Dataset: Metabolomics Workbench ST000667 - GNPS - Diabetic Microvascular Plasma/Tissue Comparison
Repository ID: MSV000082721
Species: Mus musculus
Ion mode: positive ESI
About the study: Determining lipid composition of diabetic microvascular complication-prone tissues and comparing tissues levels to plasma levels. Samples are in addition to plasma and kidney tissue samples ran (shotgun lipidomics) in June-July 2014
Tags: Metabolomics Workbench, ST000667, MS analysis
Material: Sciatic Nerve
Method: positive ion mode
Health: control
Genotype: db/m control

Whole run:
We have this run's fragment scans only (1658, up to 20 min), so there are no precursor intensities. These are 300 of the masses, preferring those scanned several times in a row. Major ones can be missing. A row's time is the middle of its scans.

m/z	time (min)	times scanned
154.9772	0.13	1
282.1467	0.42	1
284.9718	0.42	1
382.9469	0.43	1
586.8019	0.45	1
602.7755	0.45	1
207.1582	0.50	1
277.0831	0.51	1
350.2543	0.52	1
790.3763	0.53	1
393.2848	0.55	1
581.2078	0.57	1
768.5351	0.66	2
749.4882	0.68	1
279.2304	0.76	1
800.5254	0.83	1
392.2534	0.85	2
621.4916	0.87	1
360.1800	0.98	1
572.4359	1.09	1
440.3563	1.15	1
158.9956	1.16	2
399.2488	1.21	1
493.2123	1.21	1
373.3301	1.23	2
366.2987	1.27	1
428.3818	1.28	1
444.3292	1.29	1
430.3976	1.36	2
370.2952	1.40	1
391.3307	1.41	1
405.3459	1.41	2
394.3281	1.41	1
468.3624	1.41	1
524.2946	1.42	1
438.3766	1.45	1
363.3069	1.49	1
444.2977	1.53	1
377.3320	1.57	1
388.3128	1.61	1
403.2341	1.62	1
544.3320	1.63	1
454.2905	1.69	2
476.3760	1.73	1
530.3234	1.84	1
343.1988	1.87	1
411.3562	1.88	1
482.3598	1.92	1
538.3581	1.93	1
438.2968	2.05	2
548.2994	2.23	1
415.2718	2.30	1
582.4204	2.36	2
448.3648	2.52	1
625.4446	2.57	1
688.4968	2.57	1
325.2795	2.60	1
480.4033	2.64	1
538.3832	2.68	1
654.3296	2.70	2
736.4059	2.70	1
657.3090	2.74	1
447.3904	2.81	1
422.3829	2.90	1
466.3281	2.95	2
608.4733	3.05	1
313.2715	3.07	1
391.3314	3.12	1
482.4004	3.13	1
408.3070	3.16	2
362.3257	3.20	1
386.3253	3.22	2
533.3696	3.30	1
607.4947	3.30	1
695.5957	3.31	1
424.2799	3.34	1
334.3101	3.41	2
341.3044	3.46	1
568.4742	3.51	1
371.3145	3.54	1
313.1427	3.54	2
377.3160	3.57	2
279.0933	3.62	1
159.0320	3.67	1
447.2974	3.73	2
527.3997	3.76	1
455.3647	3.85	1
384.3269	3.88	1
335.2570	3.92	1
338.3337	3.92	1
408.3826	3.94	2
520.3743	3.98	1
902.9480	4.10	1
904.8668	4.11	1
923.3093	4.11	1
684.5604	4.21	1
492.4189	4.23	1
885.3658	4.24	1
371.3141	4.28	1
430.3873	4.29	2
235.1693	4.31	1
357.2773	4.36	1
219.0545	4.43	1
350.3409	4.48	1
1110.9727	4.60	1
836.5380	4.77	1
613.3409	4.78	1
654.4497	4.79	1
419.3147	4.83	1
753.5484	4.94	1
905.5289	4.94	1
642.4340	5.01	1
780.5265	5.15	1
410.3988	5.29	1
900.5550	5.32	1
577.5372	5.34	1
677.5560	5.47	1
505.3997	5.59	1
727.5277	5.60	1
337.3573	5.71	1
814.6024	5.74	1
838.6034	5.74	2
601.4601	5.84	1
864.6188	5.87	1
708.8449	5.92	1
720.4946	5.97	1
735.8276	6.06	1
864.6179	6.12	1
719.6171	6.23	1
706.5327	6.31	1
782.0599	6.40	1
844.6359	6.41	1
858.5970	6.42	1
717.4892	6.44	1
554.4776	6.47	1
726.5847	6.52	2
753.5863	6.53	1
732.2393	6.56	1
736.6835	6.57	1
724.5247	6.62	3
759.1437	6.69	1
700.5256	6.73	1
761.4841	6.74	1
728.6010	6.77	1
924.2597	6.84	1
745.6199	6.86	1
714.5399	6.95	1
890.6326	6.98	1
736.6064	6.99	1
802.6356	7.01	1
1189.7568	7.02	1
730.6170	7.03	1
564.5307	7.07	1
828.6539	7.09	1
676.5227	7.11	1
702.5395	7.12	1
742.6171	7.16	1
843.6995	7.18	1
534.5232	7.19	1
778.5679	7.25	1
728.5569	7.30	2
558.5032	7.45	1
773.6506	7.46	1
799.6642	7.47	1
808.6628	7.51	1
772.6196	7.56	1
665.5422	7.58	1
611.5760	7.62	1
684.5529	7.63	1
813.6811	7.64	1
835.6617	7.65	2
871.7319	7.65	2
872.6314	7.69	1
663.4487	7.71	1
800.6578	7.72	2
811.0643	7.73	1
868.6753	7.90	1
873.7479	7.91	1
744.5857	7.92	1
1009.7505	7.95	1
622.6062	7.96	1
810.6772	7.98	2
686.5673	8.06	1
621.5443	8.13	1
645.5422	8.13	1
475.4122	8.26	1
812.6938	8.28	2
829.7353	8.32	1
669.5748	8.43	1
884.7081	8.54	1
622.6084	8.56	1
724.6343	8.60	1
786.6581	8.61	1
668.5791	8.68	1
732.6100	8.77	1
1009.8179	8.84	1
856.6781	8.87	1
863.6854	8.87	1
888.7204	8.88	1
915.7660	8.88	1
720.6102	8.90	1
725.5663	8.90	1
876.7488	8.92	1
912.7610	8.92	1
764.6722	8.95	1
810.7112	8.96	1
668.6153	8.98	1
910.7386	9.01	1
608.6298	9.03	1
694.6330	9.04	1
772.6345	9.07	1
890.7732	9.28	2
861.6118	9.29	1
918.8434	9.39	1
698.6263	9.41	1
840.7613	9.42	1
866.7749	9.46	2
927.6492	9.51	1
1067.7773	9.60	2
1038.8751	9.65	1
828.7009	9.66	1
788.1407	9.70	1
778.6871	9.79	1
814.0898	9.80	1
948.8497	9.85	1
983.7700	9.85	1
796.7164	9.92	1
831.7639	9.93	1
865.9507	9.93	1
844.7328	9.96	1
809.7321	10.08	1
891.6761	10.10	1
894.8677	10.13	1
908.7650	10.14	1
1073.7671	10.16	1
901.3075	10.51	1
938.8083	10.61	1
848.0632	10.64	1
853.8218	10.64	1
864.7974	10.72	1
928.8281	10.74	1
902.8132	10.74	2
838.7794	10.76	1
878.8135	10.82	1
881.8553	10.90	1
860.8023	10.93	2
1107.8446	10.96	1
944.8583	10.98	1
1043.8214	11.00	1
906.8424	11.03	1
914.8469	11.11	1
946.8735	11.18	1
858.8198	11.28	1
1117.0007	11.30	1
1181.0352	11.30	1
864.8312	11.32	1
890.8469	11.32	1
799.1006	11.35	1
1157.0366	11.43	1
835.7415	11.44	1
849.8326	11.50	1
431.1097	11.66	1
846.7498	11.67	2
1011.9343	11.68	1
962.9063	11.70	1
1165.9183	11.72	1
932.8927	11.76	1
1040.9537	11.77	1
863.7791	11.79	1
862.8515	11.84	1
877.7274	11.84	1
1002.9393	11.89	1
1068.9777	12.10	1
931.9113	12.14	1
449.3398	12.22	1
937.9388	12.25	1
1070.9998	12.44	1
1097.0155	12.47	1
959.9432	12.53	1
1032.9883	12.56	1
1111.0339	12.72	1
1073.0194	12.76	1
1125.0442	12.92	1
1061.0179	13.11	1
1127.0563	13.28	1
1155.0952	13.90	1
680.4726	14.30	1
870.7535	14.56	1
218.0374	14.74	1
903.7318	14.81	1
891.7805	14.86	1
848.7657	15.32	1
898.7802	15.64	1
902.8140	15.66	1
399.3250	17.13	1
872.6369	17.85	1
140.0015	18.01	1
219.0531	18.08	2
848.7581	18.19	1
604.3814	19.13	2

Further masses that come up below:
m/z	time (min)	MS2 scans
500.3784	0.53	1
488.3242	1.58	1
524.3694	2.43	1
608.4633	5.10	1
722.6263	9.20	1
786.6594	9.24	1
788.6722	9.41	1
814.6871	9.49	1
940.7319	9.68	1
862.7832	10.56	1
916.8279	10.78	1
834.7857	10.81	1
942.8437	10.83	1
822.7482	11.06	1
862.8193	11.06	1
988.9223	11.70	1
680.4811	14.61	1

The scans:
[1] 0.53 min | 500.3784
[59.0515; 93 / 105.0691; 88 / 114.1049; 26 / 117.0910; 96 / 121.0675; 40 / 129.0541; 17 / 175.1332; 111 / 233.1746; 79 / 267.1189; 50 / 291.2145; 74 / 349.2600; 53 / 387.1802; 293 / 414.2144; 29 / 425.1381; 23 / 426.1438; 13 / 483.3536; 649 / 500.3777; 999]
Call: [M+NH4]+ of C24H50O9, probably PPG (8), CC(O)COC(C)COC(C)COC(C)COC(C)COC(C)COC(C)COC(C)CO. Confidence 0.70.
Ranked candidates for C24H50O9 [M+NH4]+:
- PPG (8), CC(O)COC(C)COC(C)COC(C)COC(C)COC(C)COC(C)COC(C)CO, p=70%
- CC(O)COC(C)COC(C)COC(C)COCC(C)OCC(C)OCC(C)OCC(C)O, p=8%
- OCCCOCCCOCCCOCCCOCCCOCCCOCCCOCCCO, p=4%
- other, p=18%
Annotated peaks:
- 105.0691 C8H9+
- 117.0910 C6H13O2+
- 175.1332 C9H19O3+
- 233.1746 C12H25O4+
- 483.3536 C24H51O9+ loss of NH3
- 500.3777 C24H54NO9+ (precursor)

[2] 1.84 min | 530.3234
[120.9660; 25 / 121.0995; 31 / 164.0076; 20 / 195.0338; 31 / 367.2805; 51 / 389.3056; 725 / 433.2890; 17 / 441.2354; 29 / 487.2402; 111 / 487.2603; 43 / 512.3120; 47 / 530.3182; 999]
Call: Fragments are those of a lysophosphatidylethanolamine. Mass fits LPE 22:4, C27H48NO7P, as [M+H]+.
Annotated peaks:
- 389.3056 C25H41O3+
- 512.3120 C27H47NO6P+ loss of H2O
- 530.3182 C27H49NO7P+ (precursor)

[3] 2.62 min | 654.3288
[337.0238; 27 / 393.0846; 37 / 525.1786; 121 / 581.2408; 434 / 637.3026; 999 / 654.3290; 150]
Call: Tentatively CC(C)(C)c1ccc(OP2(=O)OCC3(CO2)COP(=O)(Oc2ccc(C(C)(C)C)cc2C(C)(C)C)OC3)c(C(C)(C)C)c1 (C33H50O8P2, [M+NH4]+). Confidence 0.50.
Ranked candidates for C33H50O8P2 [M+NH4]+:
- CC(C)(C)c1ccc(OP2(=O)OCC3(CO2)COP(=O)(Oc2ccc(C(C)(C)C)cc2C(C)(C)C)OC3)c(C(C)(C)C)c1, p=50%
- other, p=50%
Annotated peaks:
- 525.1786 C25H35O8P2+
- 581.2408 C29H43O8P2+ loss of C4H11N
- 637.3026 C33H51O8P2+ loss of NH3
- 654.3290 C33H54NO8P2+ (precursor)

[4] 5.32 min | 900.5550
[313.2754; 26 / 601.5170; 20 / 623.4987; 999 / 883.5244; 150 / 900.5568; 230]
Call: phosphatidylinositol; PI 38:6; C47H79O13P; [M+NH4]+. Only the total of carbons and double bonds is known.

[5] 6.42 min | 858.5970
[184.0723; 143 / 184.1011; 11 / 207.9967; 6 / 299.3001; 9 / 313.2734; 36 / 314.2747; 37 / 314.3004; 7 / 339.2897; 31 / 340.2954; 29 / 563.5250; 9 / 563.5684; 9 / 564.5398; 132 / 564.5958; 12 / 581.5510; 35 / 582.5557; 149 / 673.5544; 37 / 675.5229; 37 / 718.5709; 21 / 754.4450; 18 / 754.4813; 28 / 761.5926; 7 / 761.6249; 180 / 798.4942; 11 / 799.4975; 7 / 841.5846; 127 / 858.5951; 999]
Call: Level 3: PC 42:8 | C50H84NO8P | [M+H]+. Sum composition; the individual chains are not resolved.
Annotated peaks:
- 184.0723 C5H15NO4P+
- 313.2734 C19H37O3+
- 339.2897 C21H39O3+
- 581.5510 C37H73O4+
- 858.5951 C50H85NO8P+ (precursor)

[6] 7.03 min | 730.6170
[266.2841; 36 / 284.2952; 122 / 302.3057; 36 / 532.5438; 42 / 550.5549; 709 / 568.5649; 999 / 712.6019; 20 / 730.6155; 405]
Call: Likely the lipid HexCer 36:0;O2 (C42H83NO8, [M+H]+). Confidence 0.81.
Annotated peaks:
- 284.2952 C18H38NO+
- 532.5438 C36H70NO+
- 550.5549 C36H72NO2+
- 568.5649 C36H74NO3+
- 730.6155 C42H84NO8+ (precursor)

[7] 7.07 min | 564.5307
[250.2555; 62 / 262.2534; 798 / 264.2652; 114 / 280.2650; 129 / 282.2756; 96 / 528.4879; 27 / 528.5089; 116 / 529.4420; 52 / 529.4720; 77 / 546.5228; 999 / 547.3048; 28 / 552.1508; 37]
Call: A weak lead: Cer 36:2;O2, C36H69NO3, [M+H]+. Confidence 0.57.
Annotated peaks:
- 262.2534 C18H32N+
- 280.2650 C18H34NO+
- 546.5228 C36H68NO2+ loss of H2O

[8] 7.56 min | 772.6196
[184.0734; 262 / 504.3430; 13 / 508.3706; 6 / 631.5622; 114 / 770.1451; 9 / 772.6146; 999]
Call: Level 3: PC O-36:2 | C44H86NO7P | [M+H]+.
Annotated peaks:
- 184.0734 C5H15NO4P+
- 504.3430 C26H51NO6P+
- 631.5622 C41H75O4+
- 772.6146 C44H87NO7P+ (precursor)

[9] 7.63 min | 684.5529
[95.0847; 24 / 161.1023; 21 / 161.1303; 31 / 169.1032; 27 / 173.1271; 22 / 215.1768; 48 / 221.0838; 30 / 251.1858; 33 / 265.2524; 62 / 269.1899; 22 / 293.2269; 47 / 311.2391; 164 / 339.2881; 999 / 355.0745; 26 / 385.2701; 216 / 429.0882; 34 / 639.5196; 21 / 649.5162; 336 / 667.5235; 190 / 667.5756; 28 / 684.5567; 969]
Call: Fragments are those of a diacylglycerol. Mass fits DG 18:1_22:6, C43H70O5, as [M+NH4]+.
Annotated peaks:
- 265.2524 C18H33O+
- 293.2269 C22H29+
- 311.2391 C22H31O+
- 339.2881 C21H39O3+
- 649.5162 C43H69O4+ loss of H2O + NH3
- 684.5567 C43H74NO5+ (precursor)

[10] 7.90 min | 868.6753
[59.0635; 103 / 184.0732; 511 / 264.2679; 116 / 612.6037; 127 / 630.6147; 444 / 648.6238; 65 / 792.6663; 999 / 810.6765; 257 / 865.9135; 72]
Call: Level 3: PC 42:3 | C50H94NO8P | [M+H]+.
Annotated peaks:
- 184.0732 C5H15NO4P+
- 264.2679 C18H34N+
- 630.6147 C42H80NO2+

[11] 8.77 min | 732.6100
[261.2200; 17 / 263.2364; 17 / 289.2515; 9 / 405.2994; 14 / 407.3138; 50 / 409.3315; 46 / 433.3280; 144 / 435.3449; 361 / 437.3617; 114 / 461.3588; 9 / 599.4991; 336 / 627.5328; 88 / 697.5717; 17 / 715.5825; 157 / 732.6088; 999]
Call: Lipid: TG 42:4 (C45H78O6, [M+NH4]+).
Annotated peaks:
- 261.2200 C18H29O+
- 263.2364 C18H31O+
- 407.3138 C25H43O4+
- 409.3315 C25H45O4+
- 435.3449 C27H47O4+
- 437.3617 C27H49O4+
- 627.5328 C41H71O4+
- 715.5825 C45H79O6+ loss of NH3
- 732.6088 C45H82NO6+ (precursor)

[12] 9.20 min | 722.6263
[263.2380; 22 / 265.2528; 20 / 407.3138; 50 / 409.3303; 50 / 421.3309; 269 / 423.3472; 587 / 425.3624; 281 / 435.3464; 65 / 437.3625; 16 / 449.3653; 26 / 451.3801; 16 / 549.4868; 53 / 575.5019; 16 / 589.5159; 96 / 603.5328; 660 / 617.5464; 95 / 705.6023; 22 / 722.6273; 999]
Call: [M+NH4]+ of TG 41:2, C44H80O6 (rule-based lipid annotation). Only the total of carbons and double bonds is known.
Annotated peaks:
- 407.3138 C25H43O4+
- 409.3303 C25H45O4+
- 421.3309 C26H45O4+
- 423.3472 C26H47O4+
- 425.3624 C26H49O4+
- 435.3464 C27H47O4+
- 549.4868 C35H65O4+
- 589.5159 C38H69O4+
- 603.5328 C39H71O4+
- 617.5464 C40H73O4+
- 722.6273 C44H84NO6+ (precursor)

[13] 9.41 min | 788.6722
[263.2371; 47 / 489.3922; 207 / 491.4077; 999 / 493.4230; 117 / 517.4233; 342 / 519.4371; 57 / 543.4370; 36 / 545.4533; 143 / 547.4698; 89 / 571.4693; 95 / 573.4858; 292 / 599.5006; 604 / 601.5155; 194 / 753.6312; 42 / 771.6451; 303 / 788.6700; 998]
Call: triacylglycerol; TG 46:4; C49H86O6; [M+NH4]+. Sum composition; the individual chains are not resolved.
Annotated peaks:
- 263.2371 C18H31O+
- 489.3922 C31H53O4+
- 491.4077 C31H55O4+
- 493.4230 C31H57O4+
- 517.4233 C33H57O4+
- 545.4533 C35H61O4+
- 547.4698 C35H63O4+
- 571.4693 C37H63O4+
- 573.4858 C37H65O4+
- 599.5006 C39H67O4+
- 601.5155 C39H69O4+
- 771.6451 C49H87O6+ loss of NH3
- 788.6700 C49H90NO6+ (precursor)

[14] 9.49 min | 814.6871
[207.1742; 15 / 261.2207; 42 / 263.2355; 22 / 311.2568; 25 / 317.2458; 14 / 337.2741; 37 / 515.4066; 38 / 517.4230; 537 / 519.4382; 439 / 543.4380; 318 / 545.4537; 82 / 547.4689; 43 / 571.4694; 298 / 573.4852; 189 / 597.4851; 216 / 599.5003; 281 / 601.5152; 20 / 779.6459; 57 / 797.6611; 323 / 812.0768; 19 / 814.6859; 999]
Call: Lipid: TG 48:5 (C51H88O6, [M+NH4]+). Sum composition; the individual chains are not resolved.
Annotated peaks:
- 261.2207 C18H29O+
- 263.2355 C18H31O+
- 311.2568 C19H35O3+
- 337.2741 C21H37O3+
- 515.4066 C33H55O4+
- 517.4230 C33H57O4+
- 519.4382 C33H59O4+
- 543.4380 C35H59O4+
- 545.4537 C35H61O4+
- 547.4689 C35H63O4+
- 571.4694 C37H63O4+
- 573.4852 C37H65O4+
- 597.4851 C39H65O4+
- 599.5003 C39H67O4+
- 797.6611 C51H89O6+ loss of NH3
- 814.6859 C51H92NO6+ (precursor)

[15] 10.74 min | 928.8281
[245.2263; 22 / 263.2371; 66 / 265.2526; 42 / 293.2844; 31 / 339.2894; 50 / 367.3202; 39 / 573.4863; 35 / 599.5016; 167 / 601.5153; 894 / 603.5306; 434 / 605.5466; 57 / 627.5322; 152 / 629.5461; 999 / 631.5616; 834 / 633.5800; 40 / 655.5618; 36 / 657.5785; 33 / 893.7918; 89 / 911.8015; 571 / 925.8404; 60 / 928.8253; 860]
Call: Lipid: TG 56:4 (C59H106O6, [M+NH4]+). Only the total of carbons and double bonds is known.
Annotated peaks:
- 263.2371 C18H31O+
- 265.2526 C18H33O+
- 339.2894 C21H39O3+
- 599.5016 C39H67O4+
- 601.5153 C39H69O4+
- 603.5306 C39H71O4+
- 605.5466 C39H73O4+
- 627.5322 C41H71O4+
- 629.5461 C41H73O4+
- 893.7918 C59H105O5+ loss of H2O + NH3
- 911.8015 C59H107O6+ loss of NH3
- 928.8253 C59H110NO6+ (precursor)

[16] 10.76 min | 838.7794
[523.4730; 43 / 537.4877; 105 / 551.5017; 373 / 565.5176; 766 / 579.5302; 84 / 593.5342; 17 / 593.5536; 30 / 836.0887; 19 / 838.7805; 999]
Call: triacylglycerol; TG 49:0; C52H100O6; [M+NH4]+. Sum composition; the individual chains are not resolved.
Annotated peaks:
- 523.4730 C33H63O4+
- 537.4877 C34H65O4+
- 551.5017 C35H67O4+
- 565.5176 C36H69O4+
- 838.7805 C52H104NO6+ (precursor)

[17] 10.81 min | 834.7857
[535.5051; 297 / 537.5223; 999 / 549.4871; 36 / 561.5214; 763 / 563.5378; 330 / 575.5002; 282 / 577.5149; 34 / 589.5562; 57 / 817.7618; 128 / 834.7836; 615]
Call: Lipid TG O-50:2 (C53H100O5, [M+NH4]+), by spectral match.
Annotated peaks:
- 535.5051 C35H67O3+
- 537.5223 C35H69O3+
- 561.5214 C37H69O3+
- 563.5378 C37H71O3+
- 834.7836 C53H104NO5+ (precursor)

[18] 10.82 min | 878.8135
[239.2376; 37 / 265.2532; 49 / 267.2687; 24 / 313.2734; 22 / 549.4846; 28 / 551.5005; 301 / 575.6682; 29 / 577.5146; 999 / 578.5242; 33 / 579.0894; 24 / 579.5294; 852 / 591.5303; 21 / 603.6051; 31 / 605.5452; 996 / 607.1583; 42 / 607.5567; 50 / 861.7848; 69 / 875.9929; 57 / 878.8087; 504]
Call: triacylglycerol; TG 52:1; C55H104O6; [M+NH4]+. Sum composition; the individual chains are not resolved.
Annotated peaks:
- 265.2532 C18H33O+
- 551.5005 C35H67O4+
- 861.7848 C55H105O6+ loss of NH3
- 878.8087 C55H108NO6+ (precursor)

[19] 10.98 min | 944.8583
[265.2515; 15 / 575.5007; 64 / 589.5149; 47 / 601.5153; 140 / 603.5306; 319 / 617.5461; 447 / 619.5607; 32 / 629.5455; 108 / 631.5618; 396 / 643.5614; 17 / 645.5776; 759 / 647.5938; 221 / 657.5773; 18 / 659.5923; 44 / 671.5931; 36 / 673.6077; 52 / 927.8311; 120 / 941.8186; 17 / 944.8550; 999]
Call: Lipid: TG 57:3 (C60H110O6, [M+NH4]+).
Annotated peaks:
- 575.5007 C37H67O4+
- 601.5153 C39H69O4+
- 603.5306 C39H71O4+
- 631.5618 C41H75O4+
- 645.5776 C42H77O4+
- 647.5938 C42H79O4+
- 671.5931 C44H79O4+
- 944.8550 C60H114NO6+ (precursor)

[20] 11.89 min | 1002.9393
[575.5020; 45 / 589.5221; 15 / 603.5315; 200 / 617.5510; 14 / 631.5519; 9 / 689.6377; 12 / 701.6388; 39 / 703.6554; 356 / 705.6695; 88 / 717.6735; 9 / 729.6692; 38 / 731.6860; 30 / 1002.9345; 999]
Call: Lipid: TG 61:2 (C64H120O6, [M+NH4]+).
Annotated peaks:
- 575.5020 C37H67O4+
- 589.5221 C38H69O4+
- 603.5315 C39H71O4+
- 617.5510 C40H73O4+
- 703.6554 C46H87O4+
- 1002.9345 C64H124NO6+ (precursor)

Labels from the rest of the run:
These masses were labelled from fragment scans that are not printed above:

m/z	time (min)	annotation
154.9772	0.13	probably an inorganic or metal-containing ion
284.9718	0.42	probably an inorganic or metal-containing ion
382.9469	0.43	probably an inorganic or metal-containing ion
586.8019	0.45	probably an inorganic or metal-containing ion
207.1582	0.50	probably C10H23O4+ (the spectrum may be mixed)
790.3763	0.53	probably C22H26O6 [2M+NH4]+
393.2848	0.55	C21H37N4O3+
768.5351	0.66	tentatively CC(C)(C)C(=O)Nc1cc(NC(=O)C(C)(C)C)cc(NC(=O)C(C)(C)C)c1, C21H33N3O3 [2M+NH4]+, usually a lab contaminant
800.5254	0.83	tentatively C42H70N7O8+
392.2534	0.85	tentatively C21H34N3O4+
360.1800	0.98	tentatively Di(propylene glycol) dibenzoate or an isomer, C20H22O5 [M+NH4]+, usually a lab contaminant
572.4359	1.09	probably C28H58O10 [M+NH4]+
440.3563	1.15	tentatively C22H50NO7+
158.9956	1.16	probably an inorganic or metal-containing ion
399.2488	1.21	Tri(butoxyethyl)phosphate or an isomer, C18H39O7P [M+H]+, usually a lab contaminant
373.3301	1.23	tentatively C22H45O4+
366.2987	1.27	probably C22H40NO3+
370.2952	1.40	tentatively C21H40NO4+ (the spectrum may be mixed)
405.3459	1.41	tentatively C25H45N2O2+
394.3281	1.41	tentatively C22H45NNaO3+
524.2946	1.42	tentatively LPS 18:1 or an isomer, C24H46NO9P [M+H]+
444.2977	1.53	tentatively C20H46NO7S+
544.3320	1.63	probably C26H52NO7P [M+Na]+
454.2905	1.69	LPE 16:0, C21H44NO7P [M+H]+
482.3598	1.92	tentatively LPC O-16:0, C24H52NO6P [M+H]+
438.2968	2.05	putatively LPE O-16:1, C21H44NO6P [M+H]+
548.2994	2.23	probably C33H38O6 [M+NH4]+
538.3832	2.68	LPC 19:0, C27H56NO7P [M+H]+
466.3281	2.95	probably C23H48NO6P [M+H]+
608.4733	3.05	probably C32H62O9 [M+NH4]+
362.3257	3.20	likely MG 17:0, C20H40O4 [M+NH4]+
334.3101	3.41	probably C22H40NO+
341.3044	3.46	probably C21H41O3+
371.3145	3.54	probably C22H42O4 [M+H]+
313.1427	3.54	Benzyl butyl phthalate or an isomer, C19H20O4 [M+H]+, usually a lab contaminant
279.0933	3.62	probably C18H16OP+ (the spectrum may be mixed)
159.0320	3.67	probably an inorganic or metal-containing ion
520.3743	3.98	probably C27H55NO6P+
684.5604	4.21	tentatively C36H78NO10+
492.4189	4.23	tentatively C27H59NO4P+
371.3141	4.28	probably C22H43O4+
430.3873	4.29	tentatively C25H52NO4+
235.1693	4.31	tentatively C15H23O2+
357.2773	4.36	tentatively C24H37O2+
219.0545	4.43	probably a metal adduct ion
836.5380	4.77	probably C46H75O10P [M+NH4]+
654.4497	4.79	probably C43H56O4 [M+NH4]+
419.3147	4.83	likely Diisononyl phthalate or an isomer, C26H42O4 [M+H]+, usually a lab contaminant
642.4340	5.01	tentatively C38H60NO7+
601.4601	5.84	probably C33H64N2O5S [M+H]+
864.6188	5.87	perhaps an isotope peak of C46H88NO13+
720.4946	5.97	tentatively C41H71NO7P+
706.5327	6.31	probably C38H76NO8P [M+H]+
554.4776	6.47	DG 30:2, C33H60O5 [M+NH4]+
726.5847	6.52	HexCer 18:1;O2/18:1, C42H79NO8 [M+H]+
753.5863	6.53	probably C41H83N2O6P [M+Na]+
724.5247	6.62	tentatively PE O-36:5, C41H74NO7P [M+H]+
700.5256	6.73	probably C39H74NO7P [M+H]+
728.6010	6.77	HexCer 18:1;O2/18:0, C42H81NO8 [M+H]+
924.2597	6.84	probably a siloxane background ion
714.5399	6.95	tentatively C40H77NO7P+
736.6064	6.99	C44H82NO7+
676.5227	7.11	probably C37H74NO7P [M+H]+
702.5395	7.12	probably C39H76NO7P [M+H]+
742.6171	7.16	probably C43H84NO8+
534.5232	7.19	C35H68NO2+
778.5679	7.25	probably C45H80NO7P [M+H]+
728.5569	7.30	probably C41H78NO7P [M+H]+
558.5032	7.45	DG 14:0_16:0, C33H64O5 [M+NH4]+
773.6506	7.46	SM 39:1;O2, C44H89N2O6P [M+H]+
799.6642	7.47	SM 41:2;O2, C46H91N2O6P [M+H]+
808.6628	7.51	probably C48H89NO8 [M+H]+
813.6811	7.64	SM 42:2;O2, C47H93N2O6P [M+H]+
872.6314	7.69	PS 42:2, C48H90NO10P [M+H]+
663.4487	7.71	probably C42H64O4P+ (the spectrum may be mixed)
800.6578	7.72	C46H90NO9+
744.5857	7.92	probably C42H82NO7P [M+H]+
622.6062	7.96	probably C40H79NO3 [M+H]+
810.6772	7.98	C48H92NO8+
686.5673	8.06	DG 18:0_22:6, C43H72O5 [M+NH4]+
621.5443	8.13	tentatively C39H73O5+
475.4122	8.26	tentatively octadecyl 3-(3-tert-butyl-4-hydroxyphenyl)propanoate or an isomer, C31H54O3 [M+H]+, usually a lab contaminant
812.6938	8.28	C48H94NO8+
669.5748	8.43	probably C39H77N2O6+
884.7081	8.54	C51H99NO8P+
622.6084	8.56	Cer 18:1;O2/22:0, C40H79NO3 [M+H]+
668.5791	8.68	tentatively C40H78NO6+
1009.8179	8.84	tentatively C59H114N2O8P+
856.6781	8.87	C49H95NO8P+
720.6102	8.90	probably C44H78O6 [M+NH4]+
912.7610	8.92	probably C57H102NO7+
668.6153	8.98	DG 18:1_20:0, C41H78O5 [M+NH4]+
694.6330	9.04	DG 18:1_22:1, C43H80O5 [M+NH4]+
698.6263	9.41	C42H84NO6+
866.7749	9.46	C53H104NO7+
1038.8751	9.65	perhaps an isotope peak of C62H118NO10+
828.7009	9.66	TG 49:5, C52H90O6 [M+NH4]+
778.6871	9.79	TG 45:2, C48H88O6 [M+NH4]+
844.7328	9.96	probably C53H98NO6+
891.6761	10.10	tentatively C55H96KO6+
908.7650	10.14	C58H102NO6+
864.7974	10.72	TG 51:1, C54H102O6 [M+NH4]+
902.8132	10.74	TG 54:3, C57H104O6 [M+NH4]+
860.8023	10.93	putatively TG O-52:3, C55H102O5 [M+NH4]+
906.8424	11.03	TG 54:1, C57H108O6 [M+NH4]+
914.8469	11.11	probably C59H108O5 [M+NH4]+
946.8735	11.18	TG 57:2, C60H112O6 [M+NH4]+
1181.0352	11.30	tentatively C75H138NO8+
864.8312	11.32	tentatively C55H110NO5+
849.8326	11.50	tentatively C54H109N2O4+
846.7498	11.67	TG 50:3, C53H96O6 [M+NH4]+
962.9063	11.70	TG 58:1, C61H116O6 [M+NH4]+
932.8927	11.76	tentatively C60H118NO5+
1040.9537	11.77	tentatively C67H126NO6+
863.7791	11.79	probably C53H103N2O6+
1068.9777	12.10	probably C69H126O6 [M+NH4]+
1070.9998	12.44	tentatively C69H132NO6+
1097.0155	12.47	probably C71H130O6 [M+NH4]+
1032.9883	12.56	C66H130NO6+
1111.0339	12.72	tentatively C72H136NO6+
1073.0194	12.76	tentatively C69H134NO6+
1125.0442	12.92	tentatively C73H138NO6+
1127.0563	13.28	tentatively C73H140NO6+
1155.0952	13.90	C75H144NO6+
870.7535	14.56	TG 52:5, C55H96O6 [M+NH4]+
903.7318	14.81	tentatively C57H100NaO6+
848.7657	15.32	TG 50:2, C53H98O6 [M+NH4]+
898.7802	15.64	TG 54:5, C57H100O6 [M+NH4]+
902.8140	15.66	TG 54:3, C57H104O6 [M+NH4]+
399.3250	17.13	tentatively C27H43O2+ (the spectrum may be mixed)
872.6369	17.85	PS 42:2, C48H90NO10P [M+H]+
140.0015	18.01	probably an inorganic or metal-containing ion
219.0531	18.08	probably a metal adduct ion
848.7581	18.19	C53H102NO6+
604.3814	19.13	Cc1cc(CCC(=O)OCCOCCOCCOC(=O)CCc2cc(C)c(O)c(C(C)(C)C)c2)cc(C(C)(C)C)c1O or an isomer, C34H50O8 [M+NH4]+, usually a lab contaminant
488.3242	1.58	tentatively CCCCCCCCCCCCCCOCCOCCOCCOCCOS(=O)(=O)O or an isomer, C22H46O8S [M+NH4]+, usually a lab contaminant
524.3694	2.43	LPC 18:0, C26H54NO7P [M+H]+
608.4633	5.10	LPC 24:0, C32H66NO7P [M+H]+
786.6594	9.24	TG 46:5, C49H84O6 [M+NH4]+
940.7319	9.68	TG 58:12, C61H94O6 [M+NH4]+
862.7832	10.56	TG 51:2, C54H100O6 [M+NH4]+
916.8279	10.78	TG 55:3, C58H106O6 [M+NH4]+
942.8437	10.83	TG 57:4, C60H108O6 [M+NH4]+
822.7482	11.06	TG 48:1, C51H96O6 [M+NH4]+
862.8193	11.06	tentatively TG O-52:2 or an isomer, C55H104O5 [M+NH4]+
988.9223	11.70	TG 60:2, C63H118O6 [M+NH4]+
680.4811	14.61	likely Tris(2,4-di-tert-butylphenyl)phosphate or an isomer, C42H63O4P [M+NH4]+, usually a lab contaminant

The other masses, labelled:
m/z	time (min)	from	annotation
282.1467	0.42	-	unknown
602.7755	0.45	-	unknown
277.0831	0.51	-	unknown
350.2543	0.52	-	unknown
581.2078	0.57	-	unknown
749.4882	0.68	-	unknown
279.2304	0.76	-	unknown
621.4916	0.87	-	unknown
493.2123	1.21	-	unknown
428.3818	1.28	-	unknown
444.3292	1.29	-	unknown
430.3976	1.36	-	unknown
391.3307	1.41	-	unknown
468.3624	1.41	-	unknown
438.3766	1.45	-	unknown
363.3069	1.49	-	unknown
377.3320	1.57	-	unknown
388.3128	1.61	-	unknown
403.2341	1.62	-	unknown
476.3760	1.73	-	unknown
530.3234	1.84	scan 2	LPE 22:4, C27H48NO7P [M+H]+
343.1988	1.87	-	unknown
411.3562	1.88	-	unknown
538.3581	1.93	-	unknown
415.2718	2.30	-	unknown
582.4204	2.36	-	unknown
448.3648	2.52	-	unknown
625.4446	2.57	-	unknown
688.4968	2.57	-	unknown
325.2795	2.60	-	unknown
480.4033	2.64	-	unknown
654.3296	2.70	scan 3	tentatively CC(C)(C)c1ccc(OP2(=O)OCC3(CO2)COP(=O)(Oc2ccc(C(C)(C)C)cc2C(C)(C)C)OC3)c(C(C)(C)C)c1, C33H50O8P2 [M+NH4]+, usually a lab contaminant
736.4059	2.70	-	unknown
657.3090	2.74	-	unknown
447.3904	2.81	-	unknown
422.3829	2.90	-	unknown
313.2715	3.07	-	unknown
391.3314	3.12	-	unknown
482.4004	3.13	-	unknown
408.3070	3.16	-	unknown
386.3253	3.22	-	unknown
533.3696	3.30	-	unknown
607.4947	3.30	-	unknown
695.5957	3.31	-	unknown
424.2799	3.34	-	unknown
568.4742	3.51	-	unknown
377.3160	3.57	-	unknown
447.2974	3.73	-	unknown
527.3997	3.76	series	probably an ethoxylated polymer, one of a series with steps of C2H4O
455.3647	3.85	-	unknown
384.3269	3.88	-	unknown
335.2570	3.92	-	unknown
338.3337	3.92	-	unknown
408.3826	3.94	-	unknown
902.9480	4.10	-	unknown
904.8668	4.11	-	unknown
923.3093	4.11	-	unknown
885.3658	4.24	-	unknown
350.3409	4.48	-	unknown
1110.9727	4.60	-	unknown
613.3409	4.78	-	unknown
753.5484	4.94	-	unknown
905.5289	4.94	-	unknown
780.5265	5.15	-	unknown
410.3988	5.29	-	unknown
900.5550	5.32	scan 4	PI 38:6, C47H79O13P [M+NH4]+
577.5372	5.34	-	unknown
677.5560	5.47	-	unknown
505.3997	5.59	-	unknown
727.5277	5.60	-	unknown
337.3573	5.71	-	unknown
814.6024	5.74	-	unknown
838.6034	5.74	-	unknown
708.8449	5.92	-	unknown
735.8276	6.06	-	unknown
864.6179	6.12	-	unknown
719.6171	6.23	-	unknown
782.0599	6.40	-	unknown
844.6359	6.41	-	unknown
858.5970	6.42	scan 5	PC 42:8, C50H84NO8P [M+H]+
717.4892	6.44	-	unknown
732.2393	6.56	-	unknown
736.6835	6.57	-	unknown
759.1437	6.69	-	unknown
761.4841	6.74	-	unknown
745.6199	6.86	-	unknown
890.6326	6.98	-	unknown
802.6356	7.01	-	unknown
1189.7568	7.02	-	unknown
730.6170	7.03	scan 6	likely HexCer 36:0;O2, C42H83NO8 [M+H]+
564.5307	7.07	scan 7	tentatively Cer 36:2;O2, C36H69NO3 [M+H]+
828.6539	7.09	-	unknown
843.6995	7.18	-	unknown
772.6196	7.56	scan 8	PC O-36:2, C44H86NO7P [M+H]+
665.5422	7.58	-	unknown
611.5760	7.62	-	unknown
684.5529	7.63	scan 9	DG 18:1_22:6, C43H70O5 [M+NH4]+
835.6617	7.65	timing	probably [M+Na]+ of the molecule that gives 813.6811 (SM 42:2;O2)
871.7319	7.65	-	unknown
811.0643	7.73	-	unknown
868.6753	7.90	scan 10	PC 42:3, C50H94NO8P [M+H]+
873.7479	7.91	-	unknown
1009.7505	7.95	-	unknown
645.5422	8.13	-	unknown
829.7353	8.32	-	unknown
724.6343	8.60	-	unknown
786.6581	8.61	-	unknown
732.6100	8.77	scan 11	TG 42:4, C45H78O6 [M+NH4]+
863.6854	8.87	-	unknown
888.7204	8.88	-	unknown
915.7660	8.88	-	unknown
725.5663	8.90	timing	probably [M+Na]+ of the molecule that gives 720.6102 (C44H78O6)
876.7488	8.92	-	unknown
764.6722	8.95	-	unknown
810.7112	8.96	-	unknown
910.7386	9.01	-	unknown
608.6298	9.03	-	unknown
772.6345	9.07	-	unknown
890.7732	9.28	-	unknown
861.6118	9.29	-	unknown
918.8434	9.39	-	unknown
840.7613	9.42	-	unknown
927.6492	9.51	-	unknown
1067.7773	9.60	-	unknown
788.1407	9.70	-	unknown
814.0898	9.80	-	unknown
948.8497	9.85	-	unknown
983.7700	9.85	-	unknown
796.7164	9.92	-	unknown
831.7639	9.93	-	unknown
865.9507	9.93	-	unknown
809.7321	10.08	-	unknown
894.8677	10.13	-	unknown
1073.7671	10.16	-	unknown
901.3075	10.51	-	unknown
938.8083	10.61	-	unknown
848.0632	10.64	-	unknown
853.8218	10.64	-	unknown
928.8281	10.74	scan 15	TG 56:4, C59H106O6 [M+NH4]+
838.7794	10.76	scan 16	TG 49:0, C52H100O6 [M+NH4]+
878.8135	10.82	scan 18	TG 52:1, C55H104O6 [M+NH4]+
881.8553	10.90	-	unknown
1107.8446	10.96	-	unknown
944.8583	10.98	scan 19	TG 57:3, C60H110O6 [M+NH4]+
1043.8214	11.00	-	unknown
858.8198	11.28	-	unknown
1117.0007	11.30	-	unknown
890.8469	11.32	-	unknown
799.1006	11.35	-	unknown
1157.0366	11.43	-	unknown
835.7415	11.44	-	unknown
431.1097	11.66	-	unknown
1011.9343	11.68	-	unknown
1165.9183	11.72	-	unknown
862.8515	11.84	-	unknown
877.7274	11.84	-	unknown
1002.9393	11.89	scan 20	TG 61:2, C64H120O6 [M+NH4]+
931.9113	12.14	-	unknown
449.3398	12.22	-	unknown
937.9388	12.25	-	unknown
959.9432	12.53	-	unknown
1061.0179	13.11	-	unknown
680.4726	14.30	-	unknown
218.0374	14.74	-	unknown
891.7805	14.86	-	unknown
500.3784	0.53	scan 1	likely PPG (8), C24H50O9 [M+NH4]+, usually a lab contaminant
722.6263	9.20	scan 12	TG 41:2, C44H80O6 [M+NH4]+
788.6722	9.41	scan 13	TG 46:4, C49H86O6 [M+NH4]+
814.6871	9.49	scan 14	TG 48:5, C51H88O6 [M+NH4]+
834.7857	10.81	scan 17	putatively TG O-50:2, C53H100O5 [M+NH4]+

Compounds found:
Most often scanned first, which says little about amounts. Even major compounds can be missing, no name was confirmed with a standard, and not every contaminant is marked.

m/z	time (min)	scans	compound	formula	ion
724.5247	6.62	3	tentatively PE O-36:5	C41H74NO7P	[M+H]+
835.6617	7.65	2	SM 42:2;O2	C47H93N2O6P	probably [M+Na]+
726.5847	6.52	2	HexCer 18:1;O2/18:1	C42H79NO8	[M+H]+
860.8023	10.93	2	putatively TG O-52:3	C55H102O5	[M+NH4]+
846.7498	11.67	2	TG 50:3	C53H96O6	[M+NH4]+
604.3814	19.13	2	Cc1cc(CCC(=O)OCCOCCOCCOC(=O)CCc2cc(C)c(O)c(C(C)(C)C)c2)cc(C(C)(C)C)c1O or an isomer, usually a lab contaminant	C34H50O8	[M+NH4]+
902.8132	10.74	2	TG 54:3	C57H104O6	[M+NH4]+
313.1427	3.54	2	Benzyl butyl phthalate or an isomer, usually a lab contaminant	C19H20O4	[M+H]+
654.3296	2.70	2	tentatively CC(C)(C)c1ccc(OP2(=O)OCC3(CO2)COP(=O)(Oc2ccc(C(C)(C)C)cc2C(C)(C)C)OC3)c(C(C)(C)C)c1, usually a lab contaminant	C33H50O8P2	[M+NH4]+
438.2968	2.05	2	putatively LPE O-16:1	C21H44NO6P	[M+H]+
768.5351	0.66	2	tentatively CC(C)(C)C(=O)Nc1cc(NC(=O)C(C)(C)C)cc(NC(=O)C(C)(C)C)c1, usually a lab contaminant	C21H33N3O3	[2M+NH4]+
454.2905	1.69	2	LPE 16:0	C21H44NO7P	[M+H]+
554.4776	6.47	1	DG 30:2	C33H60O5	[M+NH4]+
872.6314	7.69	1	PS 42:2	C48H90NO10P	[M+H]+
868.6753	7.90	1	PC 42:3	C50H94NO8P	[M+H]+
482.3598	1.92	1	tentatively LPC O-16:0	C24H52NO6P	[M+H]+
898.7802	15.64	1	TG 54:5	C57H100O6	[M+NH4]+
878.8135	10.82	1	TG 52:1	C55H104O6	[M+NH4]+
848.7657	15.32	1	TG 50:2	C53H98O6	[M+NH4]+
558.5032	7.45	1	DG 14:0_16:0	C33H64O5	[M+NH4]+
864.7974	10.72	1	TG 51:1	C54H102O6	[M+NH4]+
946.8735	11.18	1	TG 57:2	C60H112O6	[M+NH4]+
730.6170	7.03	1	likely HexCer 36:0;O2	C42H83NO8	[M+H]+
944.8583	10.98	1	TG 57:3	C60H110O6	[M+NH4]+
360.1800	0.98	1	tentatively Di(propylene glycol) dibenzoate or an isomer, usually a lab contaminant	C20H22O5	[M+NH4]+
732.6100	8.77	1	TG 42:4	C45H78O6	[M+NH4]+
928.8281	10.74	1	TG 56:4	C59H106O6	[M+NH4]+
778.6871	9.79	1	TG 45:2	C48H88O6	[M+NH4]+
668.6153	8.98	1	DG 18:1_20:0	C41H78O5	[M+NH4]+
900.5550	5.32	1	PI 38:6	C47H79O13P	[M+NH4]+
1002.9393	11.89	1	TG 61:2	C64H120O6	[M+NH4]+
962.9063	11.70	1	TG 58:1	C61H116O6	[M+NH4]+
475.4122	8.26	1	tentatively octadecyl 3-(3-tert-butyl-4-hydroxyphenyl)propanoate or an isomer, usually a lab contaminant	C31H54O3	[M+H]+
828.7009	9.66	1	TG 49:5	C52H90O6	[M+NH4]+
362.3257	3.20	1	likely MG 17:0	C20H40O4	[M+NH4]+
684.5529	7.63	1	DG 18:1_22:6	C43H70O5	[M+NH4]+
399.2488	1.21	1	Tri(butoxyethyl)phosphate or an isomer, usually a lab contaminant	C18H39O7P	[M+H]+
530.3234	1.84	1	LPE 22:4	C27H48NO7P	[M+H]+
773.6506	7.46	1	SM 39:1;O2	C44H89N2O6P	[M+H]+
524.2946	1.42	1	tentatively LPS 18:1 or an isomer	C24H46NO9P	[M+H]+
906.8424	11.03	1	TG 54:1	C57H108O6	[M+NH4]+
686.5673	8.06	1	DG 18:0_22:6	C43H72O5	[M+NH4]+
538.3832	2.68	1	LPC 19:0	C27H56NO7P	[M+H]+
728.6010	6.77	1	HexCer 18:1;O2/18:0	C42H81NO8	[M+H]+
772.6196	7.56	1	PC O-36:2	C44H86NO7P	[M+H]+
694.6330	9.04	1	DG 18:1_22:1	C43H80O5	[M+NH4]+
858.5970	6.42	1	PC 42:8	C50H84NO8P	[M+H]+
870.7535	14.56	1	TG 52:5	C55H96O6	[M+NH4]+
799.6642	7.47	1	SM 41:2;O2	C46H91N2O6P	[M+H]+
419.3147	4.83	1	likely Diisononyl phthalate or an isomer, usually a lab contaminant	C26H42O4	[M+H]+
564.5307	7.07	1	tentatively Cer 36:2;O2	C36H69NO3	[M+H]+
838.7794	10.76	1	TG 49:0	C52H100O6	[M+NH4]+
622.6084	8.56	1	Cer 18:1;O2/22:0	C40H79NO3	[M+H]+
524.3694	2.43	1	LPC 18:0	C26H54NO7P	[M+H]+
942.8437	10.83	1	TG 57:4	C60H108O6	[M+NH4]+
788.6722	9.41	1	TG 46:4	C49H86O6	[M+NH4]+
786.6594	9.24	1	TG 46:5	C49H84O6	[M+NH4]+
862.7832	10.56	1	TG 51:2	C54H100O6	[M+NH4]+
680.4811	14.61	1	likely Tris(2,4-di-tert-butylphenyl)phosphate or an isomer, usually a lab contaminant	C42H63O4P	[M+NH4]+
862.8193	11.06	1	tentatively TG O-52:2 or an isomer	C55H104O5	[M+NH4]+
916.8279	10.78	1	TG 55:3	C58H106O6	[M+NH4]+
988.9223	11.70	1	TG 60:2	C63H118O6	[M+NH4]+
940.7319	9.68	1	TG 58:12	C61H94O6	[M+NH4]+
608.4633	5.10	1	LPC 24:0	C32H66NO7P	[M+H]+
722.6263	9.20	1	TG 41:2	C44H80O6	[M+NH4]+
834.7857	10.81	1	putatively TG O-50:2	C53H100O5	[M+NH4]+
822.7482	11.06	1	TG 48:1	C51H96O6	[M+NH4]+
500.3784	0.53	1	likely PPG (8), usually a lab contaminant	C24H50O9	[M+NH4]+
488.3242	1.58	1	tentatively CCCCCCCCCCCCCCOCCOCCOCCOCCOS(=O)(=O)O or an isomer, usually a lab contaminant	C22H46O8S	[M+NH4]+
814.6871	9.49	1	TG 48:5	C51H88O6	[M+NH4]+